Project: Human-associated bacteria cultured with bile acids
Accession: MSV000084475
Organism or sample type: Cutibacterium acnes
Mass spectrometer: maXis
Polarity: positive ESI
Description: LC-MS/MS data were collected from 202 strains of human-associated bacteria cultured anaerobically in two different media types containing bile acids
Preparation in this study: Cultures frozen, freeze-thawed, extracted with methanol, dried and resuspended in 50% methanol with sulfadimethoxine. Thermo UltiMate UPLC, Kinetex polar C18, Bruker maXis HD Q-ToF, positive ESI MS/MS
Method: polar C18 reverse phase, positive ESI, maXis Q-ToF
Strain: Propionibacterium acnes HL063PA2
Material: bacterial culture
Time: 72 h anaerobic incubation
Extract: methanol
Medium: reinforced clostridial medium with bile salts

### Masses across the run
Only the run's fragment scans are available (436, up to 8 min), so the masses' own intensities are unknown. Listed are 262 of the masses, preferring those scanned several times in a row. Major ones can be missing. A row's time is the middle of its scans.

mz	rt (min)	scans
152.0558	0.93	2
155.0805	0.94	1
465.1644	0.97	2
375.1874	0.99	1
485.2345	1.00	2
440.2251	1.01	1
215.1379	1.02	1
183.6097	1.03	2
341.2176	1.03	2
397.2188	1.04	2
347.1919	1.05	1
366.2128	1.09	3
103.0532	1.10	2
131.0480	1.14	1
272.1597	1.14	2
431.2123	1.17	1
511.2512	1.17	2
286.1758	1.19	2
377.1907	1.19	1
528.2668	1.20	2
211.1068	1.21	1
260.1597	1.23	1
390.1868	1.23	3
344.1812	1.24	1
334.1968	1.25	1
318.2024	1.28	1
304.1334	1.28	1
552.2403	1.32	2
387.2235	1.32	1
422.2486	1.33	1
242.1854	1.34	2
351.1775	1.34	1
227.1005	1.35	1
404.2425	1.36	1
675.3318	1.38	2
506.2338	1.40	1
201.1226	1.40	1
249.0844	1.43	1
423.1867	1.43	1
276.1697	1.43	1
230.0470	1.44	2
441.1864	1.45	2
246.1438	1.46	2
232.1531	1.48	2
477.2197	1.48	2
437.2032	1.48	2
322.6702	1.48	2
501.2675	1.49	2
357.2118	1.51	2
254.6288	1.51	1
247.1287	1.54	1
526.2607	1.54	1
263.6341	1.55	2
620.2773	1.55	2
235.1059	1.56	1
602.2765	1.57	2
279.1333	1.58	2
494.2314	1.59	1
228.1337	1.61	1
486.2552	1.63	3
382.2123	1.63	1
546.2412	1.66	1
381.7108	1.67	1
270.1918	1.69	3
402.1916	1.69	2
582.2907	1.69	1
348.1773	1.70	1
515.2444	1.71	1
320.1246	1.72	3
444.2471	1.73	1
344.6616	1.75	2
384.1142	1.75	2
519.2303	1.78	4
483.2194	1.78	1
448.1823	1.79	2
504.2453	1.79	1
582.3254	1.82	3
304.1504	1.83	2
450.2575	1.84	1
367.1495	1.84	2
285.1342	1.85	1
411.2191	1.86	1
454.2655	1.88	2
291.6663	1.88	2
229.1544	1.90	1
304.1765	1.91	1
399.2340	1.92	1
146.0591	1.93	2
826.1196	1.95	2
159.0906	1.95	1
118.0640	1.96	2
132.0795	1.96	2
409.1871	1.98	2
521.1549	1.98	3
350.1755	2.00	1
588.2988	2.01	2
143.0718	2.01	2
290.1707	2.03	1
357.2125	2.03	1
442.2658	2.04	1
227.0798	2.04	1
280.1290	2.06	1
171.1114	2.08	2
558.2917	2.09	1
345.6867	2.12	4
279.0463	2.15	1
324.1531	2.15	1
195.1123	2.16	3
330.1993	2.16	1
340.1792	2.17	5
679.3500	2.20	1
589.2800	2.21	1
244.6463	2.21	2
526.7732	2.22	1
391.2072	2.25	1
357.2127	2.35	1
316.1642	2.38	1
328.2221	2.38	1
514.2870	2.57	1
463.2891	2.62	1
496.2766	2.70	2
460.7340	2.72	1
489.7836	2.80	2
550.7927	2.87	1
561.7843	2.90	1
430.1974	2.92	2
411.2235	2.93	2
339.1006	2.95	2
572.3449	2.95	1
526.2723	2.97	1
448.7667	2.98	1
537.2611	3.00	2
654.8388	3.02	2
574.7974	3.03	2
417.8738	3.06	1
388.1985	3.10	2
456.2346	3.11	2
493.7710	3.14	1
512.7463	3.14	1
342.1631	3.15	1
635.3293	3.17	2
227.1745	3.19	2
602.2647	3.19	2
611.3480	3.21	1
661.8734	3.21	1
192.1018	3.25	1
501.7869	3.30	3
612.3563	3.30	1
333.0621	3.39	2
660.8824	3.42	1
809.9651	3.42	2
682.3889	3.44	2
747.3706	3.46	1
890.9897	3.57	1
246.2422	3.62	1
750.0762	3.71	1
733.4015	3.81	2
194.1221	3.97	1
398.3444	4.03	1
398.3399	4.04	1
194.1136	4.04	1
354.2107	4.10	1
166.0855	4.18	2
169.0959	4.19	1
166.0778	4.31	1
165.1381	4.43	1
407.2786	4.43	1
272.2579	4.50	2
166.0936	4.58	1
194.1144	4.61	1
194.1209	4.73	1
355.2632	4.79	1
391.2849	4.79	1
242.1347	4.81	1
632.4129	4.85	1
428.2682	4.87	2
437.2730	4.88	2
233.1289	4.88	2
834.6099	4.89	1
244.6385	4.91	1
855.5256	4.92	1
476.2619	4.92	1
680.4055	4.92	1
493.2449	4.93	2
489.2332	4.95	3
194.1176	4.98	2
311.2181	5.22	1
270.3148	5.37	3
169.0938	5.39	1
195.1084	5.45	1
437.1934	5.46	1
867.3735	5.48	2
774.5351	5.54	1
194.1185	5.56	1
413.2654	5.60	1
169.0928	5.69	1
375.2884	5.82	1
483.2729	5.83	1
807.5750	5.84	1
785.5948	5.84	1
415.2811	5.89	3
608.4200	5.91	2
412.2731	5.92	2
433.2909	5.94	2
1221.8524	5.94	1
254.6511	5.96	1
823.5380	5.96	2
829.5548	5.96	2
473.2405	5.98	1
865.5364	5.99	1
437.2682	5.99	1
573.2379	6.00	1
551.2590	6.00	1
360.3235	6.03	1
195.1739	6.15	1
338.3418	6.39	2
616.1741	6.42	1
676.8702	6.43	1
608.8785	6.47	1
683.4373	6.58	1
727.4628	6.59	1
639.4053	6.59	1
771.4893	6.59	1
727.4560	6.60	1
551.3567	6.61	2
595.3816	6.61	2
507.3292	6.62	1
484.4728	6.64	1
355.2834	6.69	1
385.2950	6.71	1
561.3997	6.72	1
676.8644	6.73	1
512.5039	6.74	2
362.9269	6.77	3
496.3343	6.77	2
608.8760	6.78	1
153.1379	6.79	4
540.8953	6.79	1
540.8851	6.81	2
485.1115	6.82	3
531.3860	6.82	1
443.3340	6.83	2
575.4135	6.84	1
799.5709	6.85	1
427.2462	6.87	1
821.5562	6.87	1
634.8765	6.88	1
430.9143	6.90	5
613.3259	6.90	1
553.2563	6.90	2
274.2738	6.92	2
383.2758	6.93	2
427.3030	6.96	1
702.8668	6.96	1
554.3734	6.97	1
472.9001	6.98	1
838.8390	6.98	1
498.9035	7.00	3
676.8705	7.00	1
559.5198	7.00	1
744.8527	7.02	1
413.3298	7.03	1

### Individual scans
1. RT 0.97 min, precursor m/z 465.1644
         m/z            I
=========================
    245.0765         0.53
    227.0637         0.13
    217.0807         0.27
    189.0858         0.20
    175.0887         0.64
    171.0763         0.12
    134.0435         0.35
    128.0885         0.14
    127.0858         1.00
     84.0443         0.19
Likely formula C17H28N4O9S ([M+H]+, ion C17H29N4O9S+). Class: Polypeptides.
Ranked candidates for C17H28N4O9S [M+H]+: CSCCC(NC(=O)C(C)N)C(=O)NC(CCC(=O)O)C(=O)NC(CC(=O)O)C(=O)O (in silico) (22%) | none of these (78%)
Fragment ions: m/z 84.0443 C4H6NO+ | m/z 127.0858 C6H11N2O+ | m/z 171.0763 C7H11N2O3+ | m/z 217.0807 C8H13N2O5+ | m/z 227.0637 C13H11N2S+ | m/z 245.0765 C9H13N2O6+

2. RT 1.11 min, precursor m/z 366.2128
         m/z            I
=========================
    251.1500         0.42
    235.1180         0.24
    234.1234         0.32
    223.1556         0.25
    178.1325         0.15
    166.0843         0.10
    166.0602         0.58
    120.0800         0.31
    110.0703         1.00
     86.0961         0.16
Likely formula C17H27N5O4 ([M+H]+, ion C17H28N5O4+).
Ranked candidates for C17H27N5O4 [M+H]+: CC(C)CC(N)C(=O)NC(Cc1cnc[nH]1)C(=O)N1CCCC1C(=O)O (47%) | CCC(C)C(N)C(=O)NC(Cc1cnc[nH]1)C(=O)N1CCCC1C(=O)O (11%) | none of these (42%)
Fragment ions: m/z 86.0961 C5H12N+ | m/z 110.0703 C5H8N3+ | m/z 120.0800 C8H10N+ | m/z 166.0602 C7H8N3O2+ | m/z 166.0843 C7H10N4O+• | m/z 223.1556 C11H19N4O+ | m/z 234.1234 C12H16N3O2+ | m/z 235.1180 C11H15N4O2+ | m/z 251.1500 C12H19N4O2+

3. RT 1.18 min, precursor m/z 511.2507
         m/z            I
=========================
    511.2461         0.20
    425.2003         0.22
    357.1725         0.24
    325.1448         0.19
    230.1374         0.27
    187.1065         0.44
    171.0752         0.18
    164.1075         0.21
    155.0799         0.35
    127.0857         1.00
Tentatively CC(NC(=O)C1CCCN1C(=O)CNC(=O)C1CC(O)CN1C(=O)C1CCCN1C(=O)CN)C(=O)O or a related isomer (C22H34N6O8, [M+H]+).
Fragment ions: m/z 127.0857 C6H11N2O+ | m/z 155.0799 C5H9N5O+• | m/z 164.1075 C10H14NO+ | m/z 171.0752 C5H9N5O2+• | m/z 357.1725 C10H25N6O8+ | m/z 511.2461 precursor

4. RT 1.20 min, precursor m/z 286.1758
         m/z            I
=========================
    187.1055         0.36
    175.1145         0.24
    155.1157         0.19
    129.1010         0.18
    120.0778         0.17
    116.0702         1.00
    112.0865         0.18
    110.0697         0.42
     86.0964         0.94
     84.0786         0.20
Likely formula C13H23N3O4 ([M+H]+, ion C13H24N3O4+). Class: Carboxylic acids and derivatives.
Ranked candidates for C13H23N3O4 [M+H]+: CC(C)CC(N)C(=O)NCC(=O)N1CCCC1C(=O)O (22%) | Ile-Gly-Pro, CCC(C)C(N)C(=O)NCC(=O)N1CCCC1C(=O)O (9%) | Gly-Leu-Pro, CC(C)CC(NC(=O)CN)C(=O)N1CCCC1C(=O)O (8%) | Gly-Ile-Pro, CCC(C)C(NC(=O)CN)C(=O)N1CCCC1C(=O)O (6%) | none of these (55%)
Fragment ions: m/z 86.0964 C5H12N+ | m/z 112.0865 C5H10N3+ | m/z 116.0702 C5H10NO2+

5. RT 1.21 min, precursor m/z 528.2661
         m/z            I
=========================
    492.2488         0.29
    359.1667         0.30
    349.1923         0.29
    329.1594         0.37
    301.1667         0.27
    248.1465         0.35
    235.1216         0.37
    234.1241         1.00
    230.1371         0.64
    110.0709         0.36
Likely formula C23H37N5O9 ([M+H]+, ion C23H38N5O9+).
Ranked candidates for C23H37N5O9 [M+H]+: CC(C)CC(NCC(=O)C(O)C(O)C(O)CO)C(=O)NC(Cc1cnc[nH]1)C(=O)N1CCCC1C(=O)O (in silico) (17%) | CCC(C)C(NCC(=O)C(O)C(O)C(O)CO)C(=O)NC(Cc1cnc[nH]1)C(=O)N1CCCC1C(=O)O (in silico) (3%) | none of these (80%)
Fragment ions: m/z 110.0709 C5H8N3+ | m/z 234.1241 C12H16N3O2+ | m/z 235.1216 C16H15N2+ | m/z 301.1667 C16H21N4O2+ | m/z 329.1594 C16H25O7+ | m/z 349.1923 C22H25N2O2+

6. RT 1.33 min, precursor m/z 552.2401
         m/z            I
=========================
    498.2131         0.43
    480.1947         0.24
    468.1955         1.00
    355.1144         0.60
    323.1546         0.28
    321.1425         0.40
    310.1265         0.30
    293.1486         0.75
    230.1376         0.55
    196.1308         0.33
Likely formula C22H37N3O13 ([M+H]+, ion C22H38N3O13+). This scan alone may not settle the call.
Fragment ions: m/z 230.1376 C11H20NO4+ | m/z 293.1486 C15H21N2O4+

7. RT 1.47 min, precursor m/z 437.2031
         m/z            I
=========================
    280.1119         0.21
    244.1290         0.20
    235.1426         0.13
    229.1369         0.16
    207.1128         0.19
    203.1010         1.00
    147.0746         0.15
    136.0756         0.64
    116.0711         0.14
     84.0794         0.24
Likely formula C20H28N4O7 ([M+H]+, ion C20H29N4O7+).

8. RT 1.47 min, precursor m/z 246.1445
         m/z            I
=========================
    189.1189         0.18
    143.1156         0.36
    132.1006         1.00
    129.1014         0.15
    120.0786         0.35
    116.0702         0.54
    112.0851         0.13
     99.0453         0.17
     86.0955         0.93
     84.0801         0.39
Likely formula C10H19N3O4 ([M+H]+, ion C10H20N3O4+). Class: Carboxylic acids and derivatives.
Ranked candidates for C10H19N3O4 [M+H]+: Gly-Gly-Ile, CCC(C)C(NC(=O)CNC(=O)CN)C(=O)O (22%) | Gly-Gly-Leu, CC(C)CC(NC(=O)CNC(=O)CN)C(=O)O (7%) | none of these (71%)
Fragment ions: m/z 84.0801 C5H10N+ | m/z 86.0955 C5H12N+ | m/z 116.0702 C5H10NO2+ | m/z 129.1014 C6H13N2O+

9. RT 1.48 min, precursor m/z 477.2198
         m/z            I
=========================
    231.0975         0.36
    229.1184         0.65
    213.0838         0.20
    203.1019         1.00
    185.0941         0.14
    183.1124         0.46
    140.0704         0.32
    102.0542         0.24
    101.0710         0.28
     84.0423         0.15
Likely formula C19H32N4O10 ([M+H]+, ion C19H33N4O10+). Class: Polypeptides.
Ranked candidates for C19H32N4O10 [M+H]+: CC(C)C(NC(=O)C(CCC(=O)O)NC(=O)C(CCC(=O)O)NC(=O)C(N)C(C)O)C(=O)O (in silico) (14%) | none of these (86%)
Fragment ions: m/z 101.0710 C4H9N2O+ | m/z 102.0542 C4H8NO2+ | m/z 140.0704 C7H10NO2+ | m/z 183.1124 C9H15N2O2+ | m/z 185.0941 C11H11N3+• | m/z 203.1019 C8H15N2O4+ | m/z 213.0838 C4H13N4O6+ | m/z 229.1184 C10H17N2O4+ | m/z 231.0975 C9H15N2O5+

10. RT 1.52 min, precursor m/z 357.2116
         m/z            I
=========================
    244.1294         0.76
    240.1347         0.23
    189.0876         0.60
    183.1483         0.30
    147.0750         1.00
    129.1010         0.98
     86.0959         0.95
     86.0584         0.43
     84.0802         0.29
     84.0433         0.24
Likely formula C16H28N4O5 ([M+H]+, ion C16H29N4O5+).
Ranked candidates for C16H28N4O5 [M+H]+: Leu-Pro-Gln, CC(C)CC(N)C(=O)N1CCCC1C(=O)NC(CCC(N)=O)C(=O)O (18%) | Ile-Pro-Gln, CCC(C)C(N)C(=O)N1CCCC1C(=O)NC(CCC(N)=O)C(=O)O (15%) | none of these (67%)
Fragment ions: m/z 84.0802 C5H10N+ | m/z 86.0959 C5H12N+ | m/z 183.1483 C10H19N2O+ | m/z 189.0876 C7H13N2O4+ | m/z 240.1347 C11H18N3O3+ | m/z 244.1294 C10H18N3O4+

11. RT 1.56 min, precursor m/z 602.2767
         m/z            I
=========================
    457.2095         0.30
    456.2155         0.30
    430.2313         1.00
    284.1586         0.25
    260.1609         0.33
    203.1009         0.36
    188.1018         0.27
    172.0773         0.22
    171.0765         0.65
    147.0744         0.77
Likely formula C24H39N7O11 ([M+H]+, ion C24H40N7O11+). This scan alone may not settle the call.
Fragment ions: m/z 171.0765 C7H11N2O3+

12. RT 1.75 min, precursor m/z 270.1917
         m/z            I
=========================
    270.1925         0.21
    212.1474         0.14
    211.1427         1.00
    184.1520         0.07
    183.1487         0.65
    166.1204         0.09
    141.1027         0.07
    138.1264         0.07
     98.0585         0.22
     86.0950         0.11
Likely formula C12H23N5O2 ([M+H]+, ion C12H24N5O2+). Class: Carboxylic acids and derivatives.
Ranked candidates for C12H23N5O2 [M+H]+: cyclo(L-Leu-Arg), CC(C)CC1NC(=O)C(CCCNC(=N)N)NC1=O (44%) | CCC(C)C1NC(=O)C(CCCNC(=N)N)NC1=O (in silico) (7%) | none of these (49%)
Fragment ions: m/z 141.1027 C7H13N2O+ | m/z 183.1487 C10H19N2O+ | m/z 211.1427 C9H17N5O+• | m/z 270.1925 precursor

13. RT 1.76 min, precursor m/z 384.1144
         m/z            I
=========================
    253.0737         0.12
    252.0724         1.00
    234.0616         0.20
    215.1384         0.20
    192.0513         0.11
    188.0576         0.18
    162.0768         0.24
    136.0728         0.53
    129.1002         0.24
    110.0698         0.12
Likely S-N6-succinyladenosine, O=C(O)CC(Nc1ncnc2c1ncn2C1OC(CO)C(O)C1O)C(=O)O (C14H17N5O8, [M+H]+). Class: Purine nucleosides.
Ranked candidates for C14H17N5O8 [M+H]+: S-N6-succinyladenosine, O=C(O)CC(Nc1ncnc2c1ncn2C1OC(CO)C(O)C1O)C(=O)O (78%) | none of these (22%)
Fragment ions: m/z 252.0724 C9H10N5O4+ (piece *n1cnc2c(NC(CC(=O)O)C(=O)O)ncnc21)

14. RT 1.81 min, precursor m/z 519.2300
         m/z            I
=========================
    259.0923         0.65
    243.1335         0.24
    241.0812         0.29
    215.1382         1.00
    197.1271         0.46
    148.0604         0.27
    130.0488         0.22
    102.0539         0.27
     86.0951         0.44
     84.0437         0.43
Likely formula C21H34N4O11 ([M+H]+, ion C21H35N4O11+). Class: Polypeptides.
Ranked candidates for C21H34N4O11 [M+H]+: CC(C)CC(NC(=O)C(N)CCC(=O)O)C(=O)NC(CCC(=O)O)C(=O)NC(CCC(=O)O)C(=O)O (in silico) (15%) | none of these (85%)
Fragment ions: m/z 84.0437 C4H6NO+ | m/z 148.0604 C5H10NO4+ | m/z 215.1382 C10H19N2O3+ | m/z 241.0812 C10H13N2O5+ | m/z 243.1335 C11H19N2O4+ | m/z 259.0923 C10H15N2O6+

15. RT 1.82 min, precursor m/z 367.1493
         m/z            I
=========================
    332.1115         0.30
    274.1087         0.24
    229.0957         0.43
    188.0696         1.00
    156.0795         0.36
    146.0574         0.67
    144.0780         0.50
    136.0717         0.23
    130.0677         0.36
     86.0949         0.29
Likely formula C17H22N2O7 ([M+H]+, ion C17H23N2O7+).
Ranked candidates for C17H22N2O7 [M+H]+: 1-beta-D-Glucopyranosyl-L-tryptophan, NC(Cc1cn(C2OC(CO)C(O)C(O)C2O)c2ccccc12)C(=O)O (21%) | none of these (79%)
Fragment ions: m/z 188.0696 C11H10NO2+ | m/z 229.0957 C13H13N2O2+ | m/z 274.1087 C15H16NO4+ | m/z 332.1115 C17H18NO6+

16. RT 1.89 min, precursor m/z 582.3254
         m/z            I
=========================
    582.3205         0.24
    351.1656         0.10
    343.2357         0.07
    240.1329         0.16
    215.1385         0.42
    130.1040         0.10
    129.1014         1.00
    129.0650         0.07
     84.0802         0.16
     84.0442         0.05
Likely formula C26H43N7O8 ([M+H]+, ion C26H44N7O8+). Class: Polypeptides.
Fragment ions: m/z 84.0442 C4H6NO+ | m/z 84.0802 C5H10N+ | m/z 129.0650 C5H9N2O2+ | m/z 129.1014 C6H13N2O+ | m/z 215.1385 C10H19N2O3+ | m/z 351.1656 C16H23N4O5+ | m/z 582.3205 precursor

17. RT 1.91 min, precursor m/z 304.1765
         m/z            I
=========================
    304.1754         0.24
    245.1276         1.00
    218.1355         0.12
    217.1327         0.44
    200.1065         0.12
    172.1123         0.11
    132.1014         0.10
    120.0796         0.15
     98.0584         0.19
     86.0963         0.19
Likely N=C(N)NCCCC1NC(=O)C(Cc2ccccc2)NC1=O or a close isomer (C15H21N5O2, [M+H]+). Class: Carboxylic acids and derivatives.
Fragment ions: m/z 86.0963 C5H12N+ | m/z 132.1014 C6H14NO2+ | m/z 172.1123 C12H14N+ | m/z 200.1065 C13H14NO+ | m/z 217.1327 C13H17N2O+ | m/z 245.1276 C14H17N2O2+ | m/z 304.1754 precursor

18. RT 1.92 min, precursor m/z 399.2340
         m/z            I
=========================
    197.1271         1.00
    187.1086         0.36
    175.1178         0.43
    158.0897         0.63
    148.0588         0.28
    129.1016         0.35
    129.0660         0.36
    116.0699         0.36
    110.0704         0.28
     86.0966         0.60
Tentatively Pyroglutamylisoleucylarginine, CCC(C)C(NC(=O)C1CCC(=O)N1)C(=O)NC(CCCN=C(N)N)C(=O)O or a related isomer (C17H30N6O5, [M+H]+).
Ranked candidates for C17H30N6O5 [M+H]+: Pyroglutamylisoleucylarginine, CCC(C)C(NC(=O)C1CCC(=O)N1)C(=O)NC(CCCN=C(N)N)C(=O)O (14%) | CC(C)CC(NC(=O)C1CCC(=O)N1)C(=O)NC(CCCN=C(N)N)C(=O)O (6%) | none of these (80%)
Fragment ions: m/z 86.0966 C5H12N+ | m/z 110.0704 C5H8N3+ | m/z 116.0699 C5H10NO2+ | m/z 129.0660 C5H9N2O2+ | m/z 129.1016 C6H13N2O+ | m/z 187.1086 C8H15N2O3+ | m/z 197.1271 C8H15N5O+•

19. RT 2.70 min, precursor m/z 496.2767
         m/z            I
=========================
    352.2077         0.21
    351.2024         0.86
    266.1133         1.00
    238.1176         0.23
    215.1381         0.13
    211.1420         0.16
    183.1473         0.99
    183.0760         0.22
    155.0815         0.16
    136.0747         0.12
Likely formula C23H37N5O7 ([M+H]+, ion C23H38N5O7+).
Ranked candidates for C23H37N5O7 [M+H]+: CCC(C)C(NC(=O)C1CCCN1C(=O)CNC(=O)C1CCC(=O)N1)C(=O)NC(C(=O)O)C(C)C (in silico) (15%) | CC(C)CC(NC(=O)C1CCCN1C(=O)CNC(=O)C1CCC(=O)N1)C(=O)NC(C(=O)O)C(C)C (in silico) (4%) | none of these (81%)
Fragment ions: m/z 155.0815 C7H11N2O2+ | m/z 183.0760 C8H11N2O3+ | m/z 211.1420 C9H17N5O+• | m/z 215.1381 C10H19N2O3+ | m/z 238.1176 C11H16N3O3+ | m/z 266.1133 C12H16N3O4+ | m/z 351.2024 C17H27N4O4+

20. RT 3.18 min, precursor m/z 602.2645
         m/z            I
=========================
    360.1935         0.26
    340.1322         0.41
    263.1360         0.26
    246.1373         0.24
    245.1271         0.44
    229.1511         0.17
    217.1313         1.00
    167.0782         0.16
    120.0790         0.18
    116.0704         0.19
Likely formula C29H39N5O7S ([M+H]+, ion C29H40N5O7S+). This scan alone may not settle the call.
Ranked candidates for C29H39N5O7S [M+H]+: CSCCC(NC(=O)C1CCC(=O)N1)C(=O)N1CCCC1C(=O)NC(Cc1ccccc1)C(=O)N1CCCC1C(=O)O (in silico) (20%) | none of these (80%)
Fragment ions: m/z 116.0704 C5H10NO2+ | m/z 246.1373 C9H20N5OS+ | m/z 263.1360 C9H19N4O5+ | m/z 340.1322 C15H22N3O4S+

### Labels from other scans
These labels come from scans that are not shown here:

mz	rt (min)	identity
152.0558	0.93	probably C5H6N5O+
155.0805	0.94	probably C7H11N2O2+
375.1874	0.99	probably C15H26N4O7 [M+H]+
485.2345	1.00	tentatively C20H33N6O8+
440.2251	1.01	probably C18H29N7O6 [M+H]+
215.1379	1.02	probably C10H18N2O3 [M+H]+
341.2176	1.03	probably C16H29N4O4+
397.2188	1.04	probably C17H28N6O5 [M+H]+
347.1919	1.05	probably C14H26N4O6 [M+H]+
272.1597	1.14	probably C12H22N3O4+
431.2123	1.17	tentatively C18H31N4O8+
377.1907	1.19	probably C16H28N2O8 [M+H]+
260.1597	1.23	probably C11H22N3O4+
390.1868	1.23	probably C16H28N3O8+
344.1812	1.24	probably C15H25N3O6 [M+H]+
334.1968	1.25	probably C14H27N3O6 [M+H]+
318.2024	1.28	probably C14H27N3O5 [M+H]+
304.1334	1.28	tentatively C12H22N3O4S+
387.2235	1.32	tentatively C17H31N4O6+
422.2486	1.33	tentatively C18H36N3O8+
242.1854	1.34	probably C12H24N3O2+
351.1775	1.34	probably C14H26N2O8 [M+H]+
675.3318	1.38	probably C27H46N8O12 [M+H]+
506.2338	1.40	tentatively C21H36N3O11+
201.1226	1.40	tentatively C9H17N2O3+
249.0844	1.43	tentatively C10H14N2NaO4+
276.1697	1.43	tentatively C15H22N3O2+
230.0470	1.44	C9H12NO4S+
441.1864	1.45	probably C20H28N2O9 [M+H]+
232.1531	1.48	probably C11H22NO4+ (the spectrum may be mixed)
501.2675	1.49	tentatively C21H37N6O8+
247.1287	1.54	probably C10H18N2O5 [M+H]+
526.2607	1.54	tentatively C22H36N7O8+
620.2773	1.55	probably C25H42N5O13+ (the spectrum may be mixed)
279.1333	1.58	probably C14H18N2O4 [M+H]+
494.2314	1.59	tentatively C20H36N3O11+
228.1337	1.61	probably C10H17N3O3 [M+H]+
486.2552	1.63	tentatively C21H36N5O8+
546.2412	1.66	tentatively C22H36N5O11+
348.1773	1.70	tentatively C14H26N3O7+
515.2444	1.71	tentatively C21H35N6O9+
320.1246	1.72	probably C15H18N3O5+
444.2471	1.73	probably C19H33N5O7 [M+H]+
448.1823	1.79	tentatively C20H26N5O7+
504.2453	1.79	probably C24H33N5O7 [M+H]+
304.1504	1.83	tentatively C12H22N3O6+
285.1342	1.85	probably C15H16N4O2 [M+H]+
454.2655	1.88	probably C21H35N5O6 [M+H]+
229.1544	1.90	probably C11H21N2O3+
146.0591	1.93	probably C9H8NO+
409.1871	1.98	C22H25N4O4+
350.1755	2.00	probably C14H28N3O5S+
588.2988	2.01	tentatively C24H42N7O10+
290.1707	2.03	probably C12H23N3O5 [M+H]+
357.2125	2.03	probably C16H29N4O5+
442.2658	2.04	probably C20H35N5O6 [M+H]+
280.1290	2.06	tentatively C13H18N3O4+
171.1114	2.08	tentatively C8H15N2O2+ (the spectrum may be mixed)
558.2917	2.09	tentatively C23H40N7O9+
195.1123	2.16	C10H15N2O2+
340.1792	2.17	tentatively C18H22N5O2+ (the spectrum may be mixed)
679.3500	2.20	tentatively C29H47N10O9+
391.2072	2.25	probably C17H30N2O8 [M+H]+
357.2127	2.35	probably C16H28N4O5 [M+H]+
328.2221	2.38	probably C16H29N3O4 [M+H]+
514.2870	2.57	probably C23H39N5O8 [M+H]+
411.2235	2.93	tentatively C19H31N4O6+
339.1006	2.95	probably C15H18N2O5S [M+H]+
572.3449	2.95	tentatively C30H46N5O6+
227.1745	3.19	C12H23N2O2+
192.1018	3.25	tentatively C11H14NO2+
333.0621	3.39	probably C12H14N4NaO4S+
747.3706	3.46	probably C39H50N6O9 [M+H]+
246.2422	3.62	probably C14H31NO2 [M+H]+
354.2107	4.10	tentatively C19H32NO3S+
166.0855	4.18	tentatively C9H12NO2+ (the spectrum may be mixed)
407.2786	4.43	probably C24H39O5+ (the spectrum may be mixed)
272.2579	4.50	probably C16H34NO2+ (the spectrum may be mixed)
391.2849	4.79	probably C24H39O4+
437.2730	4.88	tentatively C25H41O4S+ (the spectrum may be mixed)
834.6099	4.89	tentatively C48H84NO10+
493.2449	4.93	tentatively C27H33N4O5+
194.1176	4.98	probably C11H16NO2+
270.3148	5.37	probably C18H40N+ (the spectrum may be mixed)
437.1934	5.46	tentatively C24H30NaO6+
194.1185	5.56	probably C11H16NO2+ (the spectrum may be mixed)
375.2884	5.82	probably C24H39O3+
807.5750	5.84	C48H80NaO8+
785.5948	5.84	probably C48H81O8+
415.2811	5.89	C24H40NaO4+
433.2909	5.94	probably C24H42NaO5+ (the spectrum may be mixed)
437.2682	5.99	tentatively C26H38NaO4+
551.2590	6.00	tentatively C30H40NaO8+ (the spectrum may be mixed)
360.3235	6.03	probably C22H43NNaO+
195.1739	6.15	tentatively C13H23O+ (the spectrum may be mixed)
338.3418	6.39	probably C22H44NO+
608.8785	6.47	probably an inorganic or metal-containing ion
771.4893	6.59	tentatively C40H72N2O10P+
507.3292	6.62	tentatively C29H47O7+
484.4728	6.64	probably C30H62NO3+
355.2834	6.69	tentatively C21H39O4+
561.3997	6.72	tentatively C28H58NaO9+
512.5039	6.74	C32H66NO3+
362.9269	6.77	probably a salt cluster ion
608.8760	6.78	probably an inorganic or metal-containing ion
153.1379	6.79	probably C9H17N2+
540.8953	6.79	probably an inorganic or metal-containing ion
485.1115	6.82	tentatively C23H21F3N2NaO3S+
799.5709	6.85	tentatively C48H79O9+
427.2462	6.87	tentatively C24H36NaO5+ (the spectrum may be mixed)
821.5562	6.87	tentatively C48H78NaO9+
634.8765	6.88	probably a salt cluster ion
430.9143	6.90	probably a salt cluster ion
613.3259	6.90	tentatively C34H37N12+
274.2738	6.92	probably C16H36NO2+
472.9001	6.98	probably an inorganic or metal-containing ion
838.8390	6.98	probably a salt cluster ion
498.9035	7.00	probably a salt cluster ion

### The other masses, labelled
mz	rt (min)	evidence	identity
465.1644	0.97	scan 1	probably C17H28N4O9S [M+H]+
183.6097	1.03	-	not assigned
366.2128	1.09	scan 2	probably C17H27N5O4 [M+H]+
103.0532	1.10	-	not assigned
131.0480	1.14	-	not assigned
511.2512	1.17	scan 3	tentatively CC(NC(=O)C1CCCN1C(=O)CNC(=O)C1CC(O)CN1C(=O)C1CCCN1C(=O)CN)C(=O)O or an isomer, C22H34N6O8 [M+H]+
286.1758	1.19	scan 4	probably C13H23N3O4 [M+H]+
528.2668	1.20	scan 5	probably C23H37N5O9 [M+H]+
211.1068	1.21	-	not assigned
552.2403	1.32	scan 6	probably C22H37N3O13 [M+H]+
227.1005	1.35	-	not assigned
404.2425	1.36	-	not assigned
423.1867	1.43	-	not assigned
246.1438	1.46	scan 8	probably C10H19N3O4 [M+H]+
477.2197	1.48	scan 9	probably C19H32N4O10 [M+H]+
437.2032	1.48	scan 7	probably C20H28N4O7 [M+H]+
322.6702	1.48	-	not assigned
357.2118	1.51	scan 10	probably C16H28N4O5 [M+H]+
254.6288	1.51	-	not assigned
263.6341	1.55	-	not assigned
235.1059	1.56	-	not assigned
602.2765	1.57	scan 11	probably C24H39N7O11 [M+H]+
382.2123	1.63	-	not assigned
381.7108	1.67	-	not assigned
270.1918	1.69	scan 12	probably C12H23N5O2 [M+H]+
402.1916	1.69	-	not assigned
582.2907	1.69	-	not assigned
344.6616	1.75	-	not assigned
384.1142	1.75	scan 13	likely S-N6-succinyladenosine, C14H17N5O8 [M+H]+
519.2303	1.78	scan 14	probably C21H34N4O11 [M+H]+
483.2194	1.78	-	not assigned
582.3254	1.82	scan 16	probably C26H43N7O8 [M+H]+
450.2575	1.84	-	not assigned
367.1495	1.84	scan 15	probably C17H22N2O7 [M+H]+
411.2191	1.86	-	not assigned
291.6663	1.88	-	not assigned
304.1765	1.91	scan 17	likely N=C(N)NCCCC1NC(=O)C(Cc2ccccc2)NC1=O or an isomer, C15H21N5O2 [M+H]+
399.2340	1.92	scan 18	tentatively Pyroglutamylisoleucylarginine or an isomer, C17H30N6O5 [M+H]+
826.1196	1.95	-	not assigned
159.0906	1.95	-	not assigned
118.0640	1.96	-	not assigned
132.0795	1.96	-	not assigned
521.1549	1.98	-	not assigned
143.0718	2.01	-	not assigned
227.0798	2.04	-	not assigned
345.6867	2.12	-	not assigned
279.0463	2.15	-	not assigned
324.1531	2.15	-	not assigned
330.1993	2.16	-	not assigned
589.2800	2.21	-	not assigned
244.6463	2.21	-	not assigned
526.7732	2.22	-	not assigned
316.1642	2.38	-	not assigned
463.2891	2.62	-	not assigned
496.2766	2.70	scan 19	probably C23H37N5O7 [M+H]+
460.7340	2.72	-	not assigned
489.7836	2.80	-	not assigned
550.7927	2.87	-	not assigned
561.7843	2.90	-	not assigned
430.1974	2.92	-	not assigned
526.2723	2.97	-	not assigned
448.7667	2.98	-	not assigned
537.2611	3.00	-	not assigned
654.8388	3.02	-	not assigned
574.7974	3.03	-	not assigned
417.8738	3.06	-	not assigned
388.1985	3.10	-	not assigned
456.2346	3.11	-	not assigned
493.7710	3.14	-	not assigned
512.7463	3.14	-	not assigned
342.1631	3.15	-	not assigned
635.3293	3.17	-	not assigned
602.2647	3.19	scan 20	probably C29H39N5O7S [M+H]+
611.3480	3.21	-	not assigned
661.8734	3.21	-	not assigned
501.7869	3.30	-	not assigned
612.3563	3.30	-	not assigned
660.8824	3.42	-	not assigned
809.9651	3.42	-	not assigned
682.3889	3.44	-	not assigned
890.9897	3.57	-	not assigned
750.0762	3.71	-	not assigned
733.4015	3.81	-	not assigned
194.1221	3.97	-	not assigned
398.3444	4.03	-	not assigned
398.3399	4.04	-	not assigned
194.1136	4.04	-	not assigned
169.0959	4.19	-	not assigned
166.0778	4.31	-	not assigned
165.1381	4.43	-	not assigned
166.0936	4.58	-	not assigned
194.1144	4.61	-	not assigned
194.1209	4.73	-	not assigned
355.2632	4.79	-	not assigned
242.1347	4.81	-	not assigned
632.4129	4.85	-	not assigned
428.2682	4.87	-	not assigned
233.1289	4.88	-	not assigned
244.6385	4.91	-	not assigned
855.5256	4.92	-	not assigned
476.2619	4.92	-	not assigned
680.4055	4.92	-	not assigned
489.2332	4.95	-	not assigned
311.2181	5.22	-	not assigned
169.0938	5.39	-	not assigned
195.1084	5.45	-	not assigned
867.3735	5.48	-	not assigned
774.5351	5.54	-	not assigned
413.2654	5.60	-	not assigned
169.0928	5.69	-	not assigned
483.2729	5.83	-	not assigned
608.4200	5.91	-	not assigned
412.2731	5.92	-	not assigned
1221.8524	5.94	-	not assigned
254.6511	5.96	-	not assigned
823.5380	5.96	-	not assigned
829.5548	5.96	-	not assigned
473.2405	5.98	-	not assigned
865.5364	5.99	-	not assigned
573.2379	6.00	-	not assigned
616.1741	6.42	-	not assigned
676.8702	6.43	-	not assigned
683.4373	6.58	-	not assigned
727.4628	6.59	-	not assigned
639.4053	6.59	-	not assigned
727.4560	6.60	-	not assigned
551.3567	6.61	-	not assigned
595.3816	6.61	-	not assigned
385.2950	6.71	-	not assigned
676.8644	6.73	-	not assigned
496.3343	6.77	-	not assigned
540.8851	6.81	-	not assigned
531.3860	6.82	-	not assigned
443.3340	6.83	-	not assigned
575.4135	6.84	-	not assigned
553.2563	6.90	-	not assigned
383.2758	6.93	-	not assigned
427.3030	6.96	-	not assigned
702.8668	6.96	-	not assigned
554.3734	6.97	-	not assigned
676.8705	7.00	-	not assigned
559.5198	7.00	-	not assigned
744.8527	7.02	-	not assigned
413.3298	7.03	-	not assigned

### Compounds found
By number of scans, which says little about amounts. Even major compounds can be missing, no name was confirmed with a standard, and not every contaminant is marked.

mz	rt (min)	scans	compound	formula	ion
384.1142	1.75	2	likely S-N6-succinyladenosine	C14H17N5O8	[M+H]+
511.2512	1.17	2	tentatively CC(NC(=O)C1CCCN1C(=O)CNC(=O)C1CC(O)CN1C(=O)C1CCCN1C(=O)CN)C(=O)O or an isomer	C22H34N6O8	[M+H]+
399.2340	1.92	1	tentatively Pyroglutamylisoleucylarginine or an isomer	C17H30N6O5	[M+H]+
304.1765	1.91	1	likely N=C(N)NCCCC1NC(=O)C(Cc2ccccc2)NC1=O or an isomer	C15H21N5O2	[M+H]+